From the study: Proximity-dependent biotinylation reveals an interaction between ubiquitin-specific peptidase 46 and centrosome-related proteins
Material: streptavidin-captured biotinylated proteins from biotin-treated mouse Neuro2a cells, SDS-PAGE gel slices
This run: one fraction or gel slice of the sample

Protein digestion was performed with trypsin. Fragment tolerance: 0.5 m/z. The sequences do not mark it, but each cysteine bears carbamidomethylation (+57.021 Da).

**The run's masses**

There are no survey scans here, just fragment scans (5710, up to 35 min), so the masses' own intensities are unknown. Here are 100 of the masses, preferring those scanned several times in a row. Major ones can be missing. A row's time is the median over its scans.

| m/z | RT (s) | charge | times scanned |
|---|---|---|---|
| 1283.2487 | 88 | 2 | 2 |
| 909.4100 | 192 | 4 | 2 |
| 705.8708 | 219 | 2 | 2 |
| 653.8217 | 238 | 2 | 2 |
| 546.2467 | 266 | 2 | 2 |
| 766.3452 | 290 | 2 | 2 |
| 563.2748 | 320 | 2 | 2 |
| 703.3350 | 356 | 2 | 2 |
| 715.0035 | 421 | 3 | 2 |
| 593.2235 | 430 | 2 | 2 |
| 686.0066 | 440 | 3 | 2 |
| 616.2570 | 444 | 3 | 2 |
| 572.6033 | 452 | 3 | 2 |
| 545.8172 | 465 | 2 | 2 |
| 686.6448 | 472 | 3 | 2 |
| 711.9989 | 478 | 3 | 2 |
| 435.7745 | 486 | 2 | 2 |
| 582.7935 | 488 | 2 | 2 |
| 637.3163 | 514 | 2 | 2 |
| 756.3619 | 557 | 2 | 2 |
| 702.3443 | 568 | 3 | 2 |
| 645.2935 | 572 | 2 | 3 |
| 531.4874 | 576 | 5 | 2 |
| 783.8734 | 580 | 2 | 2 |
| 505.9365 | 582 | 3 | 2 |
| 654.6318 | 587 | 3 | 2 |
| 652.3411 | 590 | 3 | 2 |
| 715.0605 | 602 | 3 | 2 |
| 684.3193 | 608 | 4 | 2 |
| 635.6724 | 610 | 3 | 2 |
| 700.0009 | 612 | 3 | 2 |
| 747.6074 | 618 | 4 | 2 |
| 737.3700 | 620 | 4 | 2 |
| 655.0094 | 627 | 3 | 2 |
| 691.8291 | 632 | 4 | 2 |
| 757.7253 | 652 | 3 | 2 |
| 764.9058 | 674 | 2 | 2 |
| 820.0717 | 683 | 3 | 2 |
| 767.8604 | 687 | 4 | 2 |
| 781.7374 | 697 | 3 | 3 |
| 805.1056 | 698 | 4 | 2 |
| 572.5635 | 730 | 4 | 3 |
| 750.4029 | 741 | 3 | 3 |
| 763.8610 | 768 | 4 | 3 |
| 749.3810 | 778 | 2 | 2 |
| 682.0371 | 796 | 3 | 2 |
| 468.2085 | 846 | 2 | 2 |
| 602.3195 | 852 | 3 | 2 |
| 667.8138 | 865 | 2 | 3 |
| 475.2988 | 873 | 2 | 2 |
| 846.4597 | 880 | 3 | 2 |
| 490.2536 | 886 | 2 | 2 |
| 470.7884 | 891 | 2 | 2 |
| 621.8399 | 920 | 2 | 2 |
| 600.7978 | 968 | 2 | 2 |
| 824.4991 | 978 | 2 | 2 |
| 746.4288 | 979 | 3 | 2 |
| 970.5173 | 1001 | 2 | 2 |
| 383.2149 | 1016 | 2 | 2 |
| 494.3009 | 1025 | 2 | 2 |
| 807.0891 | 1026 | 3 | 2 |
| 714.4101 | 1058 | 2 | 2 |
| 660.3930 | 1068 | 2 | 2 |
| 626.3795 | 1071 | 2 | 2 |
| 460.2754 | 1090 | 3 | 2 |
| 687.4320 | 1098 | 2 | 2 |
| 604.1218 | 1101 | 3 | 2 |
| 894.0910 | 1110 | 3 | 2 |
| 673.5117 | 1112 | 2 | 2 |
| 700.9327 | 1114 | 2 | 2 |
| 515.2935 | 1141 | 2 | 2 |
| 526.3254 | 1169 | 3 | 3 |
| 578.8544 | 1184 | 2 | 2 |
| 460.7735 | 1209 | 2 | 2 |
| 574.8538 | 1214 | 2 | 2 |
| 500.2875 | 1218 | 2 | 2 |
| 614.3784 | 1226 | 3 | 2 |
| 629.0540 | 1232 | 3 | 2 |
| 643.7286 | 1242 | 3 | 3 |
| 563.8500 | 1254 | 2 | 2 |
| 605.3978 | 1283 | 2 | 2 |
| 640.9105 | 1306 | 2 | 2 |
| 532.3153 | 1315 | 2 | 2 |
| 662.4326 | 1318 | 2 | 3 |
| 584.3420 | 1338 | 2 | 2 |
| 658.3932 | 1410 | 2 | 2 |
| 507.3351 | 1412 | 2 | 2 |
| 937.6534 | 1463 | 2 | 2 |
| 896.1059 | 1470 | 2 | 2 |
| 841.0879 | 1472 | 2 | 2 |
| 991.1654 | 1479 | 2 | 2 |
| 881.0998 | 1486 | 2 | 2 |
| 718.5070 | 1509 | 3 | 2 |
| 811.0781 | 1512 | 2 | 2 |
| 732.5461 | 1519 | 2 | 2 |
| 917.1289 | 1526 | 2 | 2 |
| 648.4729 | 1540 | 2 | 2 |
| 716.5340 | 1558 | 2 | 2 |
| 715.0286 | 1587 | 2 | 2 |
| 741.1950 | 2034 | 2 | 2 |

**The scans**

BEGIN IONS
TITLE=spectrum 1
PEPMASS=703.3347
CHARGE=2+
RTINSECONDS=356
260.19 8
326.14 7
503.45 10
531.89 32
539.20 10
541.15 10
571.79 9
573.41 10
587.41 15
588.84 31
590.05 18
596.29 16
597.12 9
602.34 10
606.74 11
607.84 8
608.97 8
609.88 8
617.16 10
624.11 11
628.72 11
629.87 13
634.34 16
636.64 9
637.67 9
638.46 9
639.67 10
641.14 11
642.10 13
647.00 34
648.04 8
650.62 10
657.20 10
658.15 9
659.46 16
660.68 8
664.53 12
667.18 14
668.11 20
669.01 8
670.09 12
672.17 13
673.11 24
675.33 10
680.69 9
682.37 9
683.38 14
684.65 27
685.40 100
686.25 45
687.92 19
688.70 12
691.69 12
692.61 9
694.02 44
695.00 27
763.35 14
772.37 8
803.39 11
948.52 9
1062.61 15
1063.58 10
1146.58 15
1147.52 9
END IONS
ID: (ac)-ATEGGGKEMNEIK
Match confidence: 99%
From: WD repeat-containing protein 20 (Wdr20, Q3UWE6)
Labelled peaks: {"694.02": "precursor-H2O 2+", "647.00": "y12 2+", "531.89": "y10 2+", "634.34": "y5", "596.29": "y11 2+", "1062.61": "y10", "1146.58": "b11", "763.35": "y6", "503.45": "y4 or y9 2+", "1063.58": "y10 13C", "1147.52": "b11 13C", "948.52": "y8", "772.37": "b8", "260.19": "y2", "326.14": "b3-H2O"}

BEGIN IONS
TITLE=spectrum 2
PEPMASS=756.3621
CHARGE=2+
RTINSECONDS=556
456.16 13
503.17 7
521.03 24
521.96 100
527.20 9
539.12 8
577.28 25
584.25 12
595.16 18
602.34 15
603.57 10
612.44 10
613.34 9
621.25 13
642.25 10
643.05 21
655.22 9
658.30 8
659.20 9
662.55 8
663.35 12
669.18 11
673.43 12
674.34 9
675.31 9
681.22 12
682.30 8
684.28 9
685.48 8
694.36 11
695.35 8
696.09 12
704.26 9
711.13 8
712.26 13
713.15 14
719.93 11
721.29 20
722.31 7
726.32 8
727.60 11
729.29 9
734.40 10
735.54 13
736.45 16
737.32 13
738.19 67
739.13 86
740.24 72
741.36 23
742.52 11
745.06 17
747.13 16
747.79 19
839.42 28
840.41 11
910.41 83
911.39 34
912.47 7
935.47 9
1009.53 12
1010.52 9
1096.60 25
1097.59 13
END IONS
ID: MGVQSVAVYSEADR
Match confidence: 99%
From: Methylcrotonoyl-CoA carboxylase subunit alpha, mitochondrial (Mccc1, Q99MR8)
Labelled peaks: {"910.41": "y8", "911.39": "y8 13C", "839.42": "y7", "577.28": "y5", "1096.60": "y10", "602.34": "b6", "1097.59": "y10 13C", "1009.53": "y9", "584.25": "b6-H2O", "673.43": "b7", "840.41": "y7 13C", "935.47": "b9", "1010.52": "y9 13C", "662.55": "y12 2+", "503.17": "b5"}

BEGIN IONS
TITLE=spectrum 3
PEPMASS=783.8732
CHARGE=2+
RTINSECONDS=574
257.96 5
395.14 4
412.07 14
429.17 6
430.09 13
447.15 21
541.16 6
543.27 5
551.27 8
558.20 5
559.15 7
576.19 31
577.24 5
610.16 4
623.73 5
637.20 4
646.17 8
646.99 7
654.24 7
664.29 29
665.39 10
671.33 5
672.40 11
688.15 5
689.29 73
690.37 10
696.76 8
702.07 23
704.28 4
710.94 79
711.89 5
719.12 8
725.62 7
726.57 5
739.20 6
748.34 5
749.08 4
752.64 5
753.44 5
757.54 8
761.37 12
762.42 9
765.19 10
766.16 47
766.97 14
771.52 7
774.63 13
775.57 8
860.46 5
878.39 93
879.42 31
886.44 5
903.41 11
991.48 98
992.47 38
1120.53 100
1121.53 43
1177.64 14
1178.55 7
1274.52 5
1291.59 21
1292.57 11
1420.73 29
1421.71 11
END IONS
ID: LGEHNIDVLEGNEQ
Match confidence: 99%
From: Trypsin (P00761, Sus scrofa), a common contaminant
Labelled peaks: {"1120.53": "b10", "991.48": "b9", "878.39": "b8", "710.94": "b13 2+", "689.29": "y6", "1121.53": "b10 13C", "992.47": "b9 13C", "576.19": "y5", "879.42": "b8 13C", "664.29": "b6", "1420.73": "b13", "1291.59": "b12", "447.15": "y4", "1177.64": "b11", "774.63": "precursor-H2O 2+", "430.09": "y4-NH3", "761.37": "b7-H2O", "903.41": "y8", "1421.71": "b13 13C", "1292.57": "b12 13C", "665.39": "b6 13C", "690.37": "y6 13C", "646.17": "b6-H2O or b12 2+", "551.27": "b5", "559.15": "y5-NH3", "1178.55": "b11 13C", "429.17": "y4-H2O", "577.24": "y5 13C", "558.20": "y5-H2O", "860.46": "b8-H2O", "671.33": "y6-H2O", "1274.52": "b12-NH3", "886.44": "y8-NH3"}

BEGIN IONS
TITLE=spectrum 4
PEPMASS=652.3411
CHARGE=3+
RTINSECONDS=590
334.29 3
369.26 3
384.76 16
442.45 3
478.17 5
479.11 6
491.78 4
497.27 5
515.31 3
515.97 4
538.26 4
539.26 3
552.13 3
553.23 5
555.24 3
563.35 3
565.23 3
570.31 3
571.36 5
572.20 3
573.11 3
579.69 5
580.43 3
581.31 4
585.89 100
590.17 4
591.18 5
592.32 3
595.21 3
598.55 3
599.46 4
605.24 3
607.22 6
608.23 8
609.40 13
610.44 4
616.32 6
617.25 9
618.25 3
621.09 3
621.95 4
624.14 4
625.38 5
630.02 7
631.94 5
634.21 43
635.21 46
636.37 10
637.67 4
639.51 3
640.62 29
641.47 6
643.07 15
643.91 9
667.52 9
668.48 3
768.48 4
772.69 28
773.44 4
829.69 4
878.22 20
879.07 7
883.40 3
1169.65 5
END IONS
ID: EAPNPIHLTVDTGLQHGR
Match confidence: 99%
From: Eukaryotic translation initiation factor 3 subunit F (Eif3f, Q9DCH4)
Labelled peaks: {"585.89": "y16 3+", "772.69": "y14 2+", "878.22": "y16 2+", "384.76": "y7 2+", "609.40": "y17 3+", "667.52": "y12 2+ or y6", "497.27": "y4", "768.48": "y7", "829.69": "y15 2+", "491.78": "y9 2+", "369.26": "y3", "883.40": "y8"}

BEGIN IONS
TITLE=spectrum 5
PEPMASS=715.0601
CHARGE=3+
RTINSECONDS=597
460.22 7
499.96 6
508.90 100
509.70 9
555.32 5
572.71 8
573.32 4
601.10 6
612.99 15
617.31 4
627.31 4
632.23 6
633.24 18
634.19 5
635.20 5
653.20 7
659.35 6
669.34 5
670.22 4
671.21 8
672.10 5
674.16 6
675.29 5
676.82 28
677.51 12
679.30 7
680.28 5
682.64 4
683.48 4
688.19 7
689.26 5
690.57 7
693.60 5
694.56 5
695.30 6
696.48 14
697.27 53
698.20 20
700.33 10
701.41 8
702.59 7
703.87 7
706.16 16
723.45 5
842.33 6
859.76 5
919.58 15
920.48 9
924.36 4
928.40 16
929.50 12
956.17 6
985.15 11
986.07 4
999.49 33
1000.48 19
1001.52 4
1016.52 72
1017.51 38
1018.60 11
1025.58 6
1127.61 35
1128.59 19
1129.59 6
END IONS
ID: DRTFPTPIAKPPVFTGKDR
Match confidence: 90%
From: Lipoamide acyltransferase component of branched-chain alpha-keto acid dehydrogenase complex, mitochondrial (Dbt, P53395)
Labelled peaks: {"508.90": "y9 2+", "1016.52": "y9", "1017.51": "y9 13C", "1127.61": "b10", "999.49": "b9", "676.82": "y18 3+", "1000.48": "b9 13C", "1128.59": "b10 13C", "928.40": "b8", "612.99": "b11 2+", "919.58": "y8", "929.50": "b8 13C", "985.15": "b18 2+", "700.33": "b6-H2O", "920.48": "y8 13C", "723.45": "y6", "617.31": "b5"}

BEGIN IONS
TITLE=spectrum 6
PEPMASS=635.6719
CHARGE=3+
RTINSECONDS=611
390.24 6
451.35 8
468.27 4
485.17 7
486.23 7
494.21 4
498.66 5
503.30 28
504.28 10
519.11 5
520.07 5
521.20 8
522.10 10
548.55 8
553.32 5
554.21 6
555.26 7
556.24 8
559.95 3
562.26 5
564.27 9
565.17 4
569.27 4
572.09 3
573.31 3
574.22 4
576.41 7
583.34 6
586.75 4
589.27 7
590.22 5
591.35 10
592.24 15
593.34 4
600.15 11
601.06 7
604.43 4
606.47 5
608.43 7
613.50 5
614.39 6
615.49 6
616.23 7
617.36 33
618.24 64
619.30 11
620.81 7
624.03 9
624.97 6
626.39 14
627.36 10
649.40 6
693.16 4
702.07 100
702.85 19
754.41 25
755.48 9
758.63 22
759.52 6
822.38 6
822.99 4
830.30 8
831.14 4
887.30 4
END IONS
ID: FNKIPFYLQPHASSGAK
Match confidence: 99%
From: WD repeat-containing protein 48 (Wdr48, Q8BH57)
Labelled peaks: {"702.07": "y13 2+", "754.41": "y8", "758.63": "y14 2+", "755.48": "y8 13C", "390.24": "b3"}

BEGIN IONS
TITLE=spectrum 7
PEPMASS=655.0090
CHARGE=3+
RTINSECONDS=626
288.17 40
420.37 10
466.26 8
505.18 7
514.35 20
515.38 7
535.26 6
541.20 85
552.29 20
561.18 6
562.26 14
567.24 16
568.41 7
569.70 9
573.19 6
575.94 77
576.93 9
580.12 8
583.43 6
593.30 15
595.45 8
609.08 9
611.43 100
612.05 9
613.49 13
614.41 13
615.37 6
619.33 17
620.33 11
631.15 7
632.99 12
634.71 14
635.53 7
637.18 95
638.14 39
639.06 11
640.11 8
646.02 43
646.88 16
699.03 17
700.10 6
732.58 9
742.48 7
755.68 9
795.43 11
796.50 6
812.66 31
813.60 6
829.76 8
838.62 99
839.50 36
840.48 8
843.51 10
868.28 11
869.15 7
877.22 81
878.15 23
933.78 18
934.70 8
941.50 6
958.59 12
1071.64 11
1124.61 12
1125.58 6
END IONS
ID: PLENLEEEGLPKNPDLR
Match confidence: 99%
From: 26S proteasome non-ATPase regulatory subunit 6 (Psmd6, Q99JI4)
Labelled peaks: {"611.43": "b11 2+", "838.62": "b15 2+", "877.22": "y15 2+", "288.17": "y2", "812.66": "y14 2+", "933.78": "y16 2+", "699.03": "y12 2+", "567.24": "b5", "634.71": "y11 2+", "1124.61": "b10", "420.37": "y7 2+", "732.58": "b13 2+", "755.68": "y13 2+", "569.70": "y10 2+", "742.48": "y6", "505.18": "y9 2+", "568.41": "b5 13C", "1125.58": "b10 13C"}

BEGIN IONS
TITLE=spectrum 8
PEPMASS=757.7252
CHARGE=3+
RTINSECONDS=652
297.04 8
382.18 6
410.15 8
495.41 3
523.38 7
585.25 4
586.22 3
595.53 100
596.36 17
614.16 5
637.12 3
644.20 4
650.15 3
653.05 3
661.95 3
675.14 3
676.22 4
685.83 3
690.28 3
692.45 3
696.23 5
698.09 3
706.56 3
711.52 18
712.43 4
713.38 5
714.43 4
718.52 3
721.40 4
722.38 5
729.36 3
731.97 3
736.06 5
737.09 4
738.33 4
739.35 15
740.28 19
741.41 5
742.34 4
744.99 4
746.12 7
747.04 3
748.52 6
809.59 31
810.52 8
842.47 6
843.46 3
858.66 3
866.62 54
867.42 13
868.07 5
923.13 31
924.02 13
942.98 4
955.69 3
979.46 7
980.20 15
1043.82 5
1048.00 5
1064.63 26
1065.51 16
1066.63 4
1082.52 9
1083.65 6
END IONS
ID: QGQIINPSEDPHLPQEEVLK
Match confidence: 99%
From: 2-oxoisovalerate dehydrogenase subunit alpha, mitochondrial (Bckdha, P50136)
Labelled peaks: {"595.53": "y10 2+", "866.62": "y15 2+", "923.13": "y16 2+", "809.59": "y14 2+", "1064.63": "b10-H2O", "1065.51": "b10-H2O 13C", "1082.52": "b10", "297.04": "b3-NH3", "1083.65": "b10 13C", "842.47": "y7", "843.46": "y7 13C", "955.69": "y8"}

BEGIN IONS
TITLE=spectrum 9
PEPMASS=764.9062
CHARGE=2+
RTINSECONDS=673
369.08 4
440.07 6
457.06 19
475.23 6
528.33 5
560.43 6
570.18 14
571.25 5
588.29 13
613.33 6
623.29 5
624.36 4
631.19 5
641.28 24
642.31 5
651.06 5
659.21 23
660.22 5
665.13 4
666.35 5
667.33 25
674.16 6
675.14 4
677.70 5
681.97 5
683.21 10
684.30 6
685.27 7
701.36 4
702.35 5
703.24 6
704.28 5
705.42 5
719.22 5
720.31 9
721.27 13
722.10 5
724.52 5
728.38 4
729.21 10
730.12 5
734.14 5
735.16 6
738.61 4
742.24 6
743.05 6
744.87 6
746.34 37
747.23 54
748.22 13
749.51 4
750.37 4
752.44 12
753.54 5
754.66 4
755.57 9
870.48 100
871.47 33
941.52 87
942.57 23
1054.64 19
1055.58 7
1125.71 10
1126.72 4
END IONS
ID: SMGGAAIAPPTSLVEK
Match confidence: 90%
From: Splicing factor 45 (Rbm17, Q8JZX4)
Labelled peaks: {"870.48": "y8", "941.52": "y9", "871.47": "y8 13C", "641.28": "b8-H2O", "942.57": "y9 13C", "659.21": "b8", "457.06": "b6-H2O", "1054.64": "y10", "570.18": "b7-H2O", "588.29": "b7", "721.27": "y15 2+", "1125.71": "y11", "1055.58": "y10 13C", "475.23": "b6", "660.22": "b8 13C", "642.31": "b8-H2O 13C", "571.25": "b7-H2O 13C", "1126.72": "y11 13C", "728.38": "a9"}

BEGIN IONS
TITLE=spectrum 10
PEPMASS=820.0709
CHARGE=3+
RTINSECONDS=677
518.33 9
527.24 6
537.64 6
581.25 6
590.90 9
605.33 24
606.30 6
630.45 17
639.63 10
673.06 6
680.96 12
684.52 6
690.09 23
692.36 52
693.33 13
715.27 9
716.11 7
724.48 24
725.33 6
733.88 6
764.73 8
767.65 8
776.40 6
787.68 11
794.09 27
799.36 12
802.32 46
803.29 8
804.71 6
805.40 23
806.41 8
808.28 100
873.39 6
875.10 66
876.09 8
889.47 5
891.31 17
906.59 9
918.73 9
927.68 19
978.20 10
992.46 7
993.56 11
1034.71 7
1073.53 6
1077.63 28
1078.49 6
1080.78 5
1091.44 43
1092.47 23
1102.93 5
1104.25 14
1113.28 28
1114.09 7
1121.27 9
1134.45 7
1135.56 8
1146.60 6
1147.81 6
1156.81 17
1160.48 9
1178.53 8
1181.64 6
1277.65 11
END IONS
ID: MSGDLSSNVTVSVTSSTISSNVASK
Match confidence: 99%
From: Keratin, type II cytoskeletal 2 epidermal (KRT2, P35908, Homo sapiens) (or a close relative), a common contaminant
Labelled peaks: {"875.10": "b18-H2O 2+", "692.36": "y7", "1091.44": "b11", "1113.28": "b23 2+", "1077.63": "b22 2+", "605.33": "y6", "724.48": "b15-H2O 2+", "690.09": "b14 2+", "805.40": "y8", "1092.47": "b11 13C", "927.68": "b19 2+", "630.45": "b13-H2O 2+", "891.31": "b9 or y18 2+", "1156.81": "b24 2+", "1104.25": "b23-H2O 2+", "693.33": "y7 13C", "680.96": "b14-H2O 2+", "993.56": "y10", "1277.65": "b13", "978.20": "y20 2+", "639.63": "b13 2+", "1160.48": "b12-H2O", "906.59": "y9", "518.33": "y5", "806.41": "y8 13C", "1178.53": "b12", "1034.71": "y21 2+", "992.46": "b10", "1181.64": "y12", "873.39": "b9-H2O", "684.52": "y14 2+", "1073.53": "b11-H2O", "606.30": "y6 13C", "889.47": "y9-NH3"}

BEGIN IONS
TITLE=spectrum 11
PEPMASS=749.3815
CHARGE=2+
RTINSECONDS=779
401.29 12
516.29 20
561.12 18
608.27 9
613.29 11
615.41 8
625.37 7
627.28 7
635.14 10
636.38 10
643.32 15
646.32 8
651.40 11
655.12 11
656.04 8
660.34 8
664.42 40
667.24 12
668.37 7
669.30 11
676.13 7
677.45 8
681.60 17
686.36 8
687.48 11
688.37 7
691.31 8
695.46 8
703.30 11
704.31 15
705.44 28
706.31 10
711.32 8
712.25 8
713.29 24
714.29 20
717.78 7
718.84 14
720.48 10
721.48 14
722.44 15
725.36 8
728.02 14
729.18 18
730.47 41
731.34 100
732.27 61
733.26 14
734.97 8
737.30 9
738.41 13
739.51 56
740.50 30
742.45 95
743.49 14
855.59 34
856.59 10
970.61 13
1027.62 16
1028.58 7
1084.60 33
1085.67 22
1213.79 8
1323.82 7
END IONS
ID: GINEGGDLPEDLLR
Match confidence: 99%
From: Cytohesin-2 (Cyth2, P63034)
Labelled peaks: {"742.45": "y6", "664.42": "y12 2+", "855.59": "y7", "1084.60": "y10", "1085.67": "y10 13C", "516.29": "y4", "1027.62": "y9", "643.32": "b7", "743.49": "y6 13C", "738.41": "b8-H2O", "970.61": "y8", "401.29": "y3", "856.59": "y7 13C", "1213.79": "y11", "725.36": "y6-NH3", "615.41": "a7", "625.37": "b7-H2O", "1323.82": "b13", "1028.58": "y9 13C", "627.28": "y5-H2O"}

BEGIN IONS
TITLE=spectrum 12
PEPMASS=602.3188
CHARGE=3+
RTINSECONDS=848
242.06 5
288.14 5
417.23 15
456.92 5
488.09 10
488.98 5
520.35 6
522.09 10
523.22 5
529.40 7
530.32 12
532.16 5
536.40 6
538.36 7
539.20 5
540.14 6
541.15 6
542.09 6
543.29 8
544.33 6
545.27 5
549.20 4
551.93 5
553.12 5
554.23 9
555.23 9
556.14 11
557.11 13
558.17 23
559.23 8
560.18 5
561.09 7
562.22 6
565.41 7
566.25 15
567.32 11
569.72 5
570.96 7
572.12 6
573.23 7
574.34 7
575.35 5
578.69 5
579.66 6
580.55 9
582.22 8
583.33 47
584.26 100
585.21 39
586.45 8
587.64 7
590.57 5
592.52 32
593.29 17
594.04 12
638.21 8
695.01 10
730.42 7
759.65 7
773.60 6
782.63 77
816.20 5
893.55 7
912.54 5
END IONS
ID: AAVPSGASTGIYEALELR
Match confidence: 90%
From: Alpha-enolase (Eno1, P17182) (or a close relative)
Labelled peaks: {"584.26": "y5-NH3", "782.63": "y15 2+", "585.21": "y5-NH3 13C", "417.23": "y3", "594.04": "b13-H2O 2+", "530.32": "y4", "695.01": "b15 2+", "554.23": "b7", "638.21": "b14 2+", "893.55": "y7", "730.42": "y6", "288.14": "y2", "242.06": "b3", "912.54": "b11"}

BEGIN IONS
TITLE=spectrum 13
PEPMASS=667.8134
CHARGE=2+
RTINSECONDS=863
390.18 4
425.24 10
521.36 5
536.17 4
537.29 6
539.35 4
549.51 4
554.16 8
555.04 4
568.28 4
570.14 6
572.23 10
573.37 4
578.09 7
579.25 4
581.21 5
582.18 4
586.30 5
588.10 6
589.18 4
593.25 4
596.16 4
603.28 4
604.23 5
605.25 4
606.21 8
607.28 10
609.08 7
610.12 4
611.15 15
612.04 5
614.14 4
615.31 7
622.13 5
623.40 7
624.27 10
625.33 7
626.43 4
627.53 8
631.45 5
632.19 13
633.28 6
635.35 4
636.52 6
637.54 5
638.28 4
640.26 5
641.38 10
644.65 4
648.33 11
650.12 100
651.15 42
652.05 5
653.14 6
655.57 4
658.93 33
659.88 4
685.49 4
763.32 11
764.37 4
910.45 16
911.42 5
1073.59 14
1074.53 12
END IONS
ID: NFYFLEMNTR
Match confidence: 99%
From: Propionyl-CoA carboxylase alpha chain, mitochondrial (Pcca, Q91ZA3)
Labelled peaks: {"650.12": "y5", "651.15": "y5 13C", "658.93": "precursor-H2O 2+", "910.45": "y7", "611.15": "y9 2+", "1073.59": "y8", "632.19": "y5-H2O", "763.32": "y6", "425.24": "b3", "572.23": "b4", "554.16": "b4-H2O", "521.36": "y4", "911.42": "y7 13C", "573.37": "b4 13C", "555.04": "b4-H2O 13C", "764.37": "y6 13C", "390.18": "y3"}

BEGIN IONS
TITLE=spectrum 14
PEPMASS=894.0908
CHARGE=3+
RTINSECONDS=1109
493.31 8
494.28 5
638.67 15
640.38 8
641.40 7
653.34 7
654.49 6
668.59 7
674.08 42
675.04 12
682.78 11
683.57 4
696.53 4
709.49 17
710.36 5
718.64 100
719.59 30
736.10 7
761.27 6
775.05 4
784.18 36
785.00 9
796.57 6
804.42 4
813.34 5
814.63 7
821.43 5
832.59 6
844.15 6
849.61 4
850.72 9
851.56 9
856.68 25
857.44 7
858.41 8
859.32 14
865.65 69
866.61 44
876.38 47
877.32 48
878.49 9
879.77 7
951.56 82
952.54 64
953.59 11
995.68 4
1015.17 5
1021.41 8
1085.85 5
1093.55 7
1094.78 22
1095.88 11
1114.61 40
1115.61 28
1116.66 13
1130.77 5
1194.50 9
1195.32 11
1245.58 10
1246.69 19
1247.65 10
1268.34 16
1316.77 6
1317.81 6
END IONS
ID: HGEEVTPEDVLSAAMYPDVFAQFK
Match confidence: 90%
From: Pyruvate carboxylase, mitochondrial (Pc, Q05920)
Labelled peaks: {"718.64": "b14 2+", "951.56": "y8", "865.65": "b16 2+", "674.08": "b13-H2O 2+", "1114.61": "y9 or y20 2+", "784.18": "b15 2+", "856.68": "b16-H2O 2+", "1094.78": "b20 2+", "709.49": "b14-H2O 2+", "682.78": "b13 2+", "1245.58": "y10", "1194.50": "b22 2+", "493.31": "y4", "640.38": "y5", "653.34": "b6", "1093.55": "b10", "844.15": "y15 2+", "1316.77": "y11"}

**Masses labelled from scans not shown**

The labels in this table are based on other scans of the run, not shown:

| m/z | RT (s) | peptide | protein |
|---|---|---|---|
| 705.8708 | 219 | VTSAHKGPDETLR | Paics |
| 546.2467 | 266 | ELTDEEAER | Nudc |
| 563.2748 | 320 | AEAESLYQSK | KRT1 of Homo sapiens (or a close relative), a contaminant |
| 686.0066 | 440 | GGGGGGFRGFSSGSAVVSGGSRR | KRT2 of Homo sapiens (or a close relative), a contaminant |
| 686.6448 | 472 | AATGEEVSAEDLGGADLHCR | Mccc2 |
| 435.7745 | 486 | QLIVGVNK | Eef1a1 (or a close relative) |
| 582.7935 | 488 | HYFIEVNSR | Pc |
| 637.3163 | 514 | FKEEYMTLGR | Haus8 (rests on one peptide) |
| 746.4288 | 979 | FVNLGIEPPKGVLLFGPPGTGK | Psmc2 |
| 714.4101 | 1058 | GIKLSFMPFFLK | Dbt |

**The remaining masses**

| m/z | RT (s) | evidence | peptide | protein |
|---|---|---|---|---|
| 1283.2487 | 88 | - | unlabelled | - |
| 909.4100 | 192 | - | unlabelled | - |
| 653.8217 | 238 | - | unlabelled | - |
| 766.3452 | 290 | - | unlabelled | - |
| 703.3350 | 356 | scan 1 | (ac)-ATEGGGKEMNEIK | Wdr20 |
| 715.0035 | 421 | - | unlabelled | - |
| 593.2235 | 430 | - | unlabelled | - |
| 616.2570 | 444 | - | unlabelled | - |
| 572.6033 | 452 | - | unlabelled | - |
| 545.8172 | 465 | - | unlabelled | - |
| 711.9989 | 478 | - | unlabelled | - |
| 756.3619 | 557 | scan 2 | MGVQSVAVYSEADR | Mccc1 |
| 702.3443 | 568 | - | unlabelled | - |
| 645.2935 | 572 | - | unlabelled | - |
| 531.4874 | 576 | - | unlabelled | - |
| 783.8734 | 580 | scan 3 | LGEHNIDVLEGNEQ | Trypsin (P00761) of Sus scrofa, a contaminant |
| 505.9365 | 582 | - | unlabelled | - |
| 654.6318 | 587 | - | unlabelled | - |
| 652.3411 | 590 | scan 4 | EAPNPIHLTVDTGLQHGR | Eif3f |
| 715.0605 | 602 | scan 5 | DRTFPTPIAKPPVFTGKDR | Dbt |
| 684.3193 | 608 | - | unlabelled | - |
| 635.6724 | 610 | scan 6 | FNKIPFYLQPHASSGAK | Wdr48 |
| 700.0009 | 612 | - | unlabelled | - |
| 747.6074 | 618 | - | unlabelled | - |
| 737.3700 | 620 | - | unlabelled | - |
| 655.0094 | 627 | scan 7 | PLENLEEEGLPKNPDLR | Psmd6 |
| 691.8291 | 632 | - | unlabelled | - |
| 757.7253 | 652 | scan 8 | QGQIINPSEDPHLPQEEVLK | Bckdha |
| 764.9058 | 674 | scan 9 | SMGGAAIAPPTSLVEK | Rbm17 |
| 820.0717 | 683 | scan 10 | MSGDLSSNVTVSVTSSTISSNVASK | KRT2 of Homo sapiens (or a close relative), a contaminant |
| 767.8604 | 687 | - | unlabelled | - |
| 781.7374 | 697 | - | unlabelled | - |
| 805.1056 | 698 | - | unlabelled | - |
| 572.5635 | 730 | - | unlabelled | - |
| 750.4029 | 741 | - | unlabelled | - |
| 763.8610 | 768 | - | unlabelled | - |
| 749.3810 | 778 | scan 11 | GINEGGDLPEDLLR | Cyth2 |
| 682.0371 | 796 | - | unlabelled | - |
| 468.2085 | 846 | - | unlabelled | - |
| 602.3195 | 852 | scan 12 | AAVPSGASTGIYEALELR | Eno1 (or a close relative) |
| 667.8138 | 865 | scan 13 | NFYFLEMNTR | Pcca |
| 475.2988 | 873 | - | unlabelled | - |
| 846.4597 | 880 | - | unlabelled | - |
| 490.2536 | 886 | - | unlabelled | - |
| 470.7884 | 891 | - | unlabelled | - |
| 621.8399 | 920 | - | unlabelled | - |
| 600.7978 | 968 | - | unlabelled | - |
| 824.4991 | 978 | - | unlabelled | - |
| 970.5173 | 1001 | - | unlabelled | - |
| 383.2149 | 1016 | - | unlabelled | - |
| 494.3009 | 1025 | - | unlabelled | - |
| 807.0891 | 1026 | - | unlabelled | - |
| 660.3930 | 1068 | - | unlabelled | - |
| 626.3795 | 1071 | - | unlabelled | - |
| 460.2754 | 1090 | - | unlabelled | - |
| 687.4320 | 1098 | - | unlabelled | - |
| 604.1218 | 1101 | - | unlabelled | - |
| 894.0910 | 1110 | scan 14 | HGEEVTPEDVLSAAMYPDVFAQFK | Pc |
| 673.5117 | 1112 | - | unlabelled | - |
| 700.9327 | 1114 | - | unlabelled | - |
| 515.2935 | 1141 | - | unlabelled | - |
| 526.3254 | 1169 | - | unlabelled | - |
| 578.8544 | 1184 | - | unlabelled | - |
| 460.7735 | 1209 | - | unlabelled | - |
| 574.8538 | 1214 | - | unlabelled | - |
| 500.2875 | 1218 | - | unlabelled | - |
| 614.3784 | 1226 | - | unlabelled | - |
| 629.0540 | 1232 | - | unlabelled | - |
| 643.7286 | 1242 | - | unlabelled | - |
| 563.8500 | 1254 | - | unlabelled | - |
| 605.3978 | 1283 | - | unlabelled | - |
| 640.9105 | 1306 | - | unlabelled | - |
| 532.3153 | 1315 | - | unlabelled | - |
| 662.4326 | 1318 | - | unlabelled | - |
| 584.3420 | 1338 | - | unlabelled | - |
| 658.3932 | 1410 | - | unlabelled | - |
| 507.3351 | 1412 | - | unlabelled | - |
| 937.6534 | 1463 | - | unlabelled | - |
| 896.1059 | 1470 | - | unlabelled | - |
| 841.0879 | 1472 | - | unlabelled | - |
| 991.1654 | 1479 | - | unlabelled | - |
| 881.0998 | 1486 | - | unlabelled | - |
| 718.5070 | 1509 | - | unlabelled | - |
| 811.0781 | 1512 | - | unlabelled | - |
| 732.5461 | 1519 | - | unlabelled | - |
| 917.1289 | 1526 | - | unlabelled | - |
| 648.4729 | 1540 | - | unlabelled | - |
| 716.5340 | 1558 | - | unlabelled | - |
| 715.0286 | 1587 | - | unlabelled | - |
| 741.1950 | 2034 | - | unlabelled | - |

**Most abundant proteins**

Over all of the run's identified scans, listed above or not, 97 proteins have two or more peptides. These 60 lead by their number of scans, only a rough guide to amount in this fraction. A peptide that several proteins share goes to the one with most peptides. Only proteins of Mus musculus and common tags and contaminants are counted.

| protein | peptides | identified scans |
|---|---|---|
| Lipoamide acyltransferase component of branched-chain alpha-keto acid dehydrogenase complex, mitochondrial (Dbt, P53395) | 36 | 63 |
| Acetyl-CoA carboxylase 1 (Acaca, Q5SWU9) | 49 | 60 |
| Pyruvate carboxylase, mitochondrial (Pc, Q05920) | 47 | 58 |
| Elongation factor 1-alpha 1 (Eef1a1, P10126) | 27 | 42 |
| Nuclear migration protein nudC (Nudc, O35685) | 29 | 41 |
| Keratin, type II cytoskeletal 1 (KRT1, P04264, Homo sapiens), a common contaminant | 29 | 40 |
| Keratin, type I cytoskeletal 10 (KRT10, P13645, Homo sapiens), a common contaminant | 27 | 35 |
| Keratin, type II cytoskeletal 2 epidermal (KRT2, P35908, Homo sapiens), a common contaminant | 28 | 34 |
| Tubulin beta-5 chain (Tubb5, P99024) | 23 | 30 |
| Methylcrotonoyl-CoA carboxylase beta chain, mitochondrial (Mccc2, Q3ULD5) | 22 | 28 |
| Actin, cytoplasmic 2 (Actg1, P63260) | 18 | 28 |
| Propionyl-CoA carboxylase alpha chain, mitochondrial (Pcca, Q91ZA3) | 23 | 26 |
| Propionyl-CoA carboxylase beta chain, mitochondrial (Pccb, Q99MN9) | 20 | 25 |
| DnaJ homolog subfamily A member 2 (Dnaja2, Q9QYJ0) | 18 | 25 |
| DnaJ homolog subfamily A member 1 (Dnaja1, P63037) | 16 | 23 |
| RuvB-like 2 (Ruvbl2, Q9WTM5) | 21 | 21 |
| Tubulin alpha-1A chain (Tuba1a, P68369) (or a close relative) | 15 | 21 |
| WD repeat-containing protein 48 (Wdr48, Q8BH57) | 16 | 20 |
| Alpha-centractin (Actr1a, P61164) | 14 | 20 |
| Dynactin subunit 2 (Dctn2, Q99KJ8) | 14 | 17 |
| Alpha-enolase (Eno1, P17182) | 13 | 17 |
| Methylcrotonoyl-CoA carboxylase subunit alpha, mitochondrial (Mccc1, Q99MR8) | 14 | 16 |
| Trypsin (P00761, Sus scrofa), a common contaminant | 5 | 16 |
| ATP synthase F(1) complex catalytic subunit beta, mitochondrial (Atp5f1b, P56480) | 12 | 14 |
| 2-oxoisovalerate dehydrogenase subunit alpha, mitochondrial (Bckdha, P50136) | 8 | 14 |
| Elongator complex protein 4 (Elp4, Q9ER73) | 11 | 12 |
| Bifunctional phosphoribosylaminoimidazole carboxylase/phosphoribosylaminoimidazole succinocarboxamide synthetase (Paics, Q9DCL9) | 9 | 10 |
| Septin-7 (Septin7, O55131) | 9 | 10 |
| Elongation factor 1-gamma (Eef1g, Q9D8N0) | 8 | 10 |
| NudC domain-containing protein 3 (Nudcd3, Q8R1N4) | 8 | 9 |
| 26S proteasome regulatory subunit 8 (Psmc5, P62196) | 8 | 8 |
| 26S proteasome regulatory subunit 7 (Psmc2, P46471) | 7 | 8 |
| Keratin, type I cytoskeletal 9 (KRT9, P35527, Homo sapiens), a common contaminant | 7 | 8 |
| Tubulin gamma-1 chain (Tubg1, P83887) | 6 | 8 |
| Large ribosomal subunit protein uL4 (Rpl4, Q9D8E6) | 7 | 7 |
| Heat shock cognate 71 kDa protein (Hspa8, P63017) | 7 | 7 |
| Isocitrate dehydrogenase [NADP] cytoplasmic (Idh1, O88844) | 7 | 7 |
| Eukaryotic translation initiation factor 3 subunit E (Eif3e, P60229) | 7 | 7 |
| NSFL1 cofactor p47 (Nsfl1c, Q9CZ44) | 7 | 7 |
| MAGE family member B6B1 (Mageb6b2, A2AHM1) | 7 | 7 |
| Splicing factor 45 (Rbm17, Q8JZX4) | 6 | 7 |
| T-complex protein 1 subunit theta (Cct8, P42932) | 6 | 7 |
| Septin-2 (Septin2, P42208) | 5 | 7 |
| 4-trimethylaminobutyraldehyde dehydrogenase (Aldh9a1, Q9JLJ2) | 6 | 6 |
| Ubiquitin carboxyl-terminal hydrolase 46 (Usp46, P62069) | 6 | 6 |
| Keratin, type II cytoskeletal 5 (KRT5, P13647, Homo sapiens), a common contaminant | 6 | 6 |
| Sorting nexin-6 (Snx6, Q6P8X1) | 5 | 6 |
| WD repeat-containing protein 20 (Wdr20, Q3UWE6) | 4 | 6 |
| T-complex protein 1 subunit gamma (Cct3, P80318) | 5 | 5 |
| 26S proteasome non-ATPase regulatory subunit 11 (Psmd11, Q8BG32) | 5 | 5 |
| Sorting nexin-5 (Snx5, Q9D8U8) | 5 | 5 |
| 26S proteasome regulatory subunit 6B (Psmc4, P54775) | 5 | 5 |
| WW domain-containing oxidoreductase (Wwox, Q91WL8) | 5 | 5 |
| Hornerin (HRNR, Q86YZ3, Homo sapiens), a common contaminant | 5 | 5 |
| Tubulin beta-3 chain (Tubb3, Q9ERD7) | 4 | 5 |
| Cytohesin-2 (Cyth2, P63034) | 4 | 5 |
| Transcription initiation factor TFIID subunit 7 (Taf7, Q9R1C0) | 4 | 4 |
| Beta-centractin (Actr1b, Q8R5C5) | 4 | 4 |
| DnaJ homolog subfamily B member 6 (Dnajb6, O54946) | 4 | 4 |
| T-complex protein 1 subunit beta (Cct2, P80314) | 4 | 4 |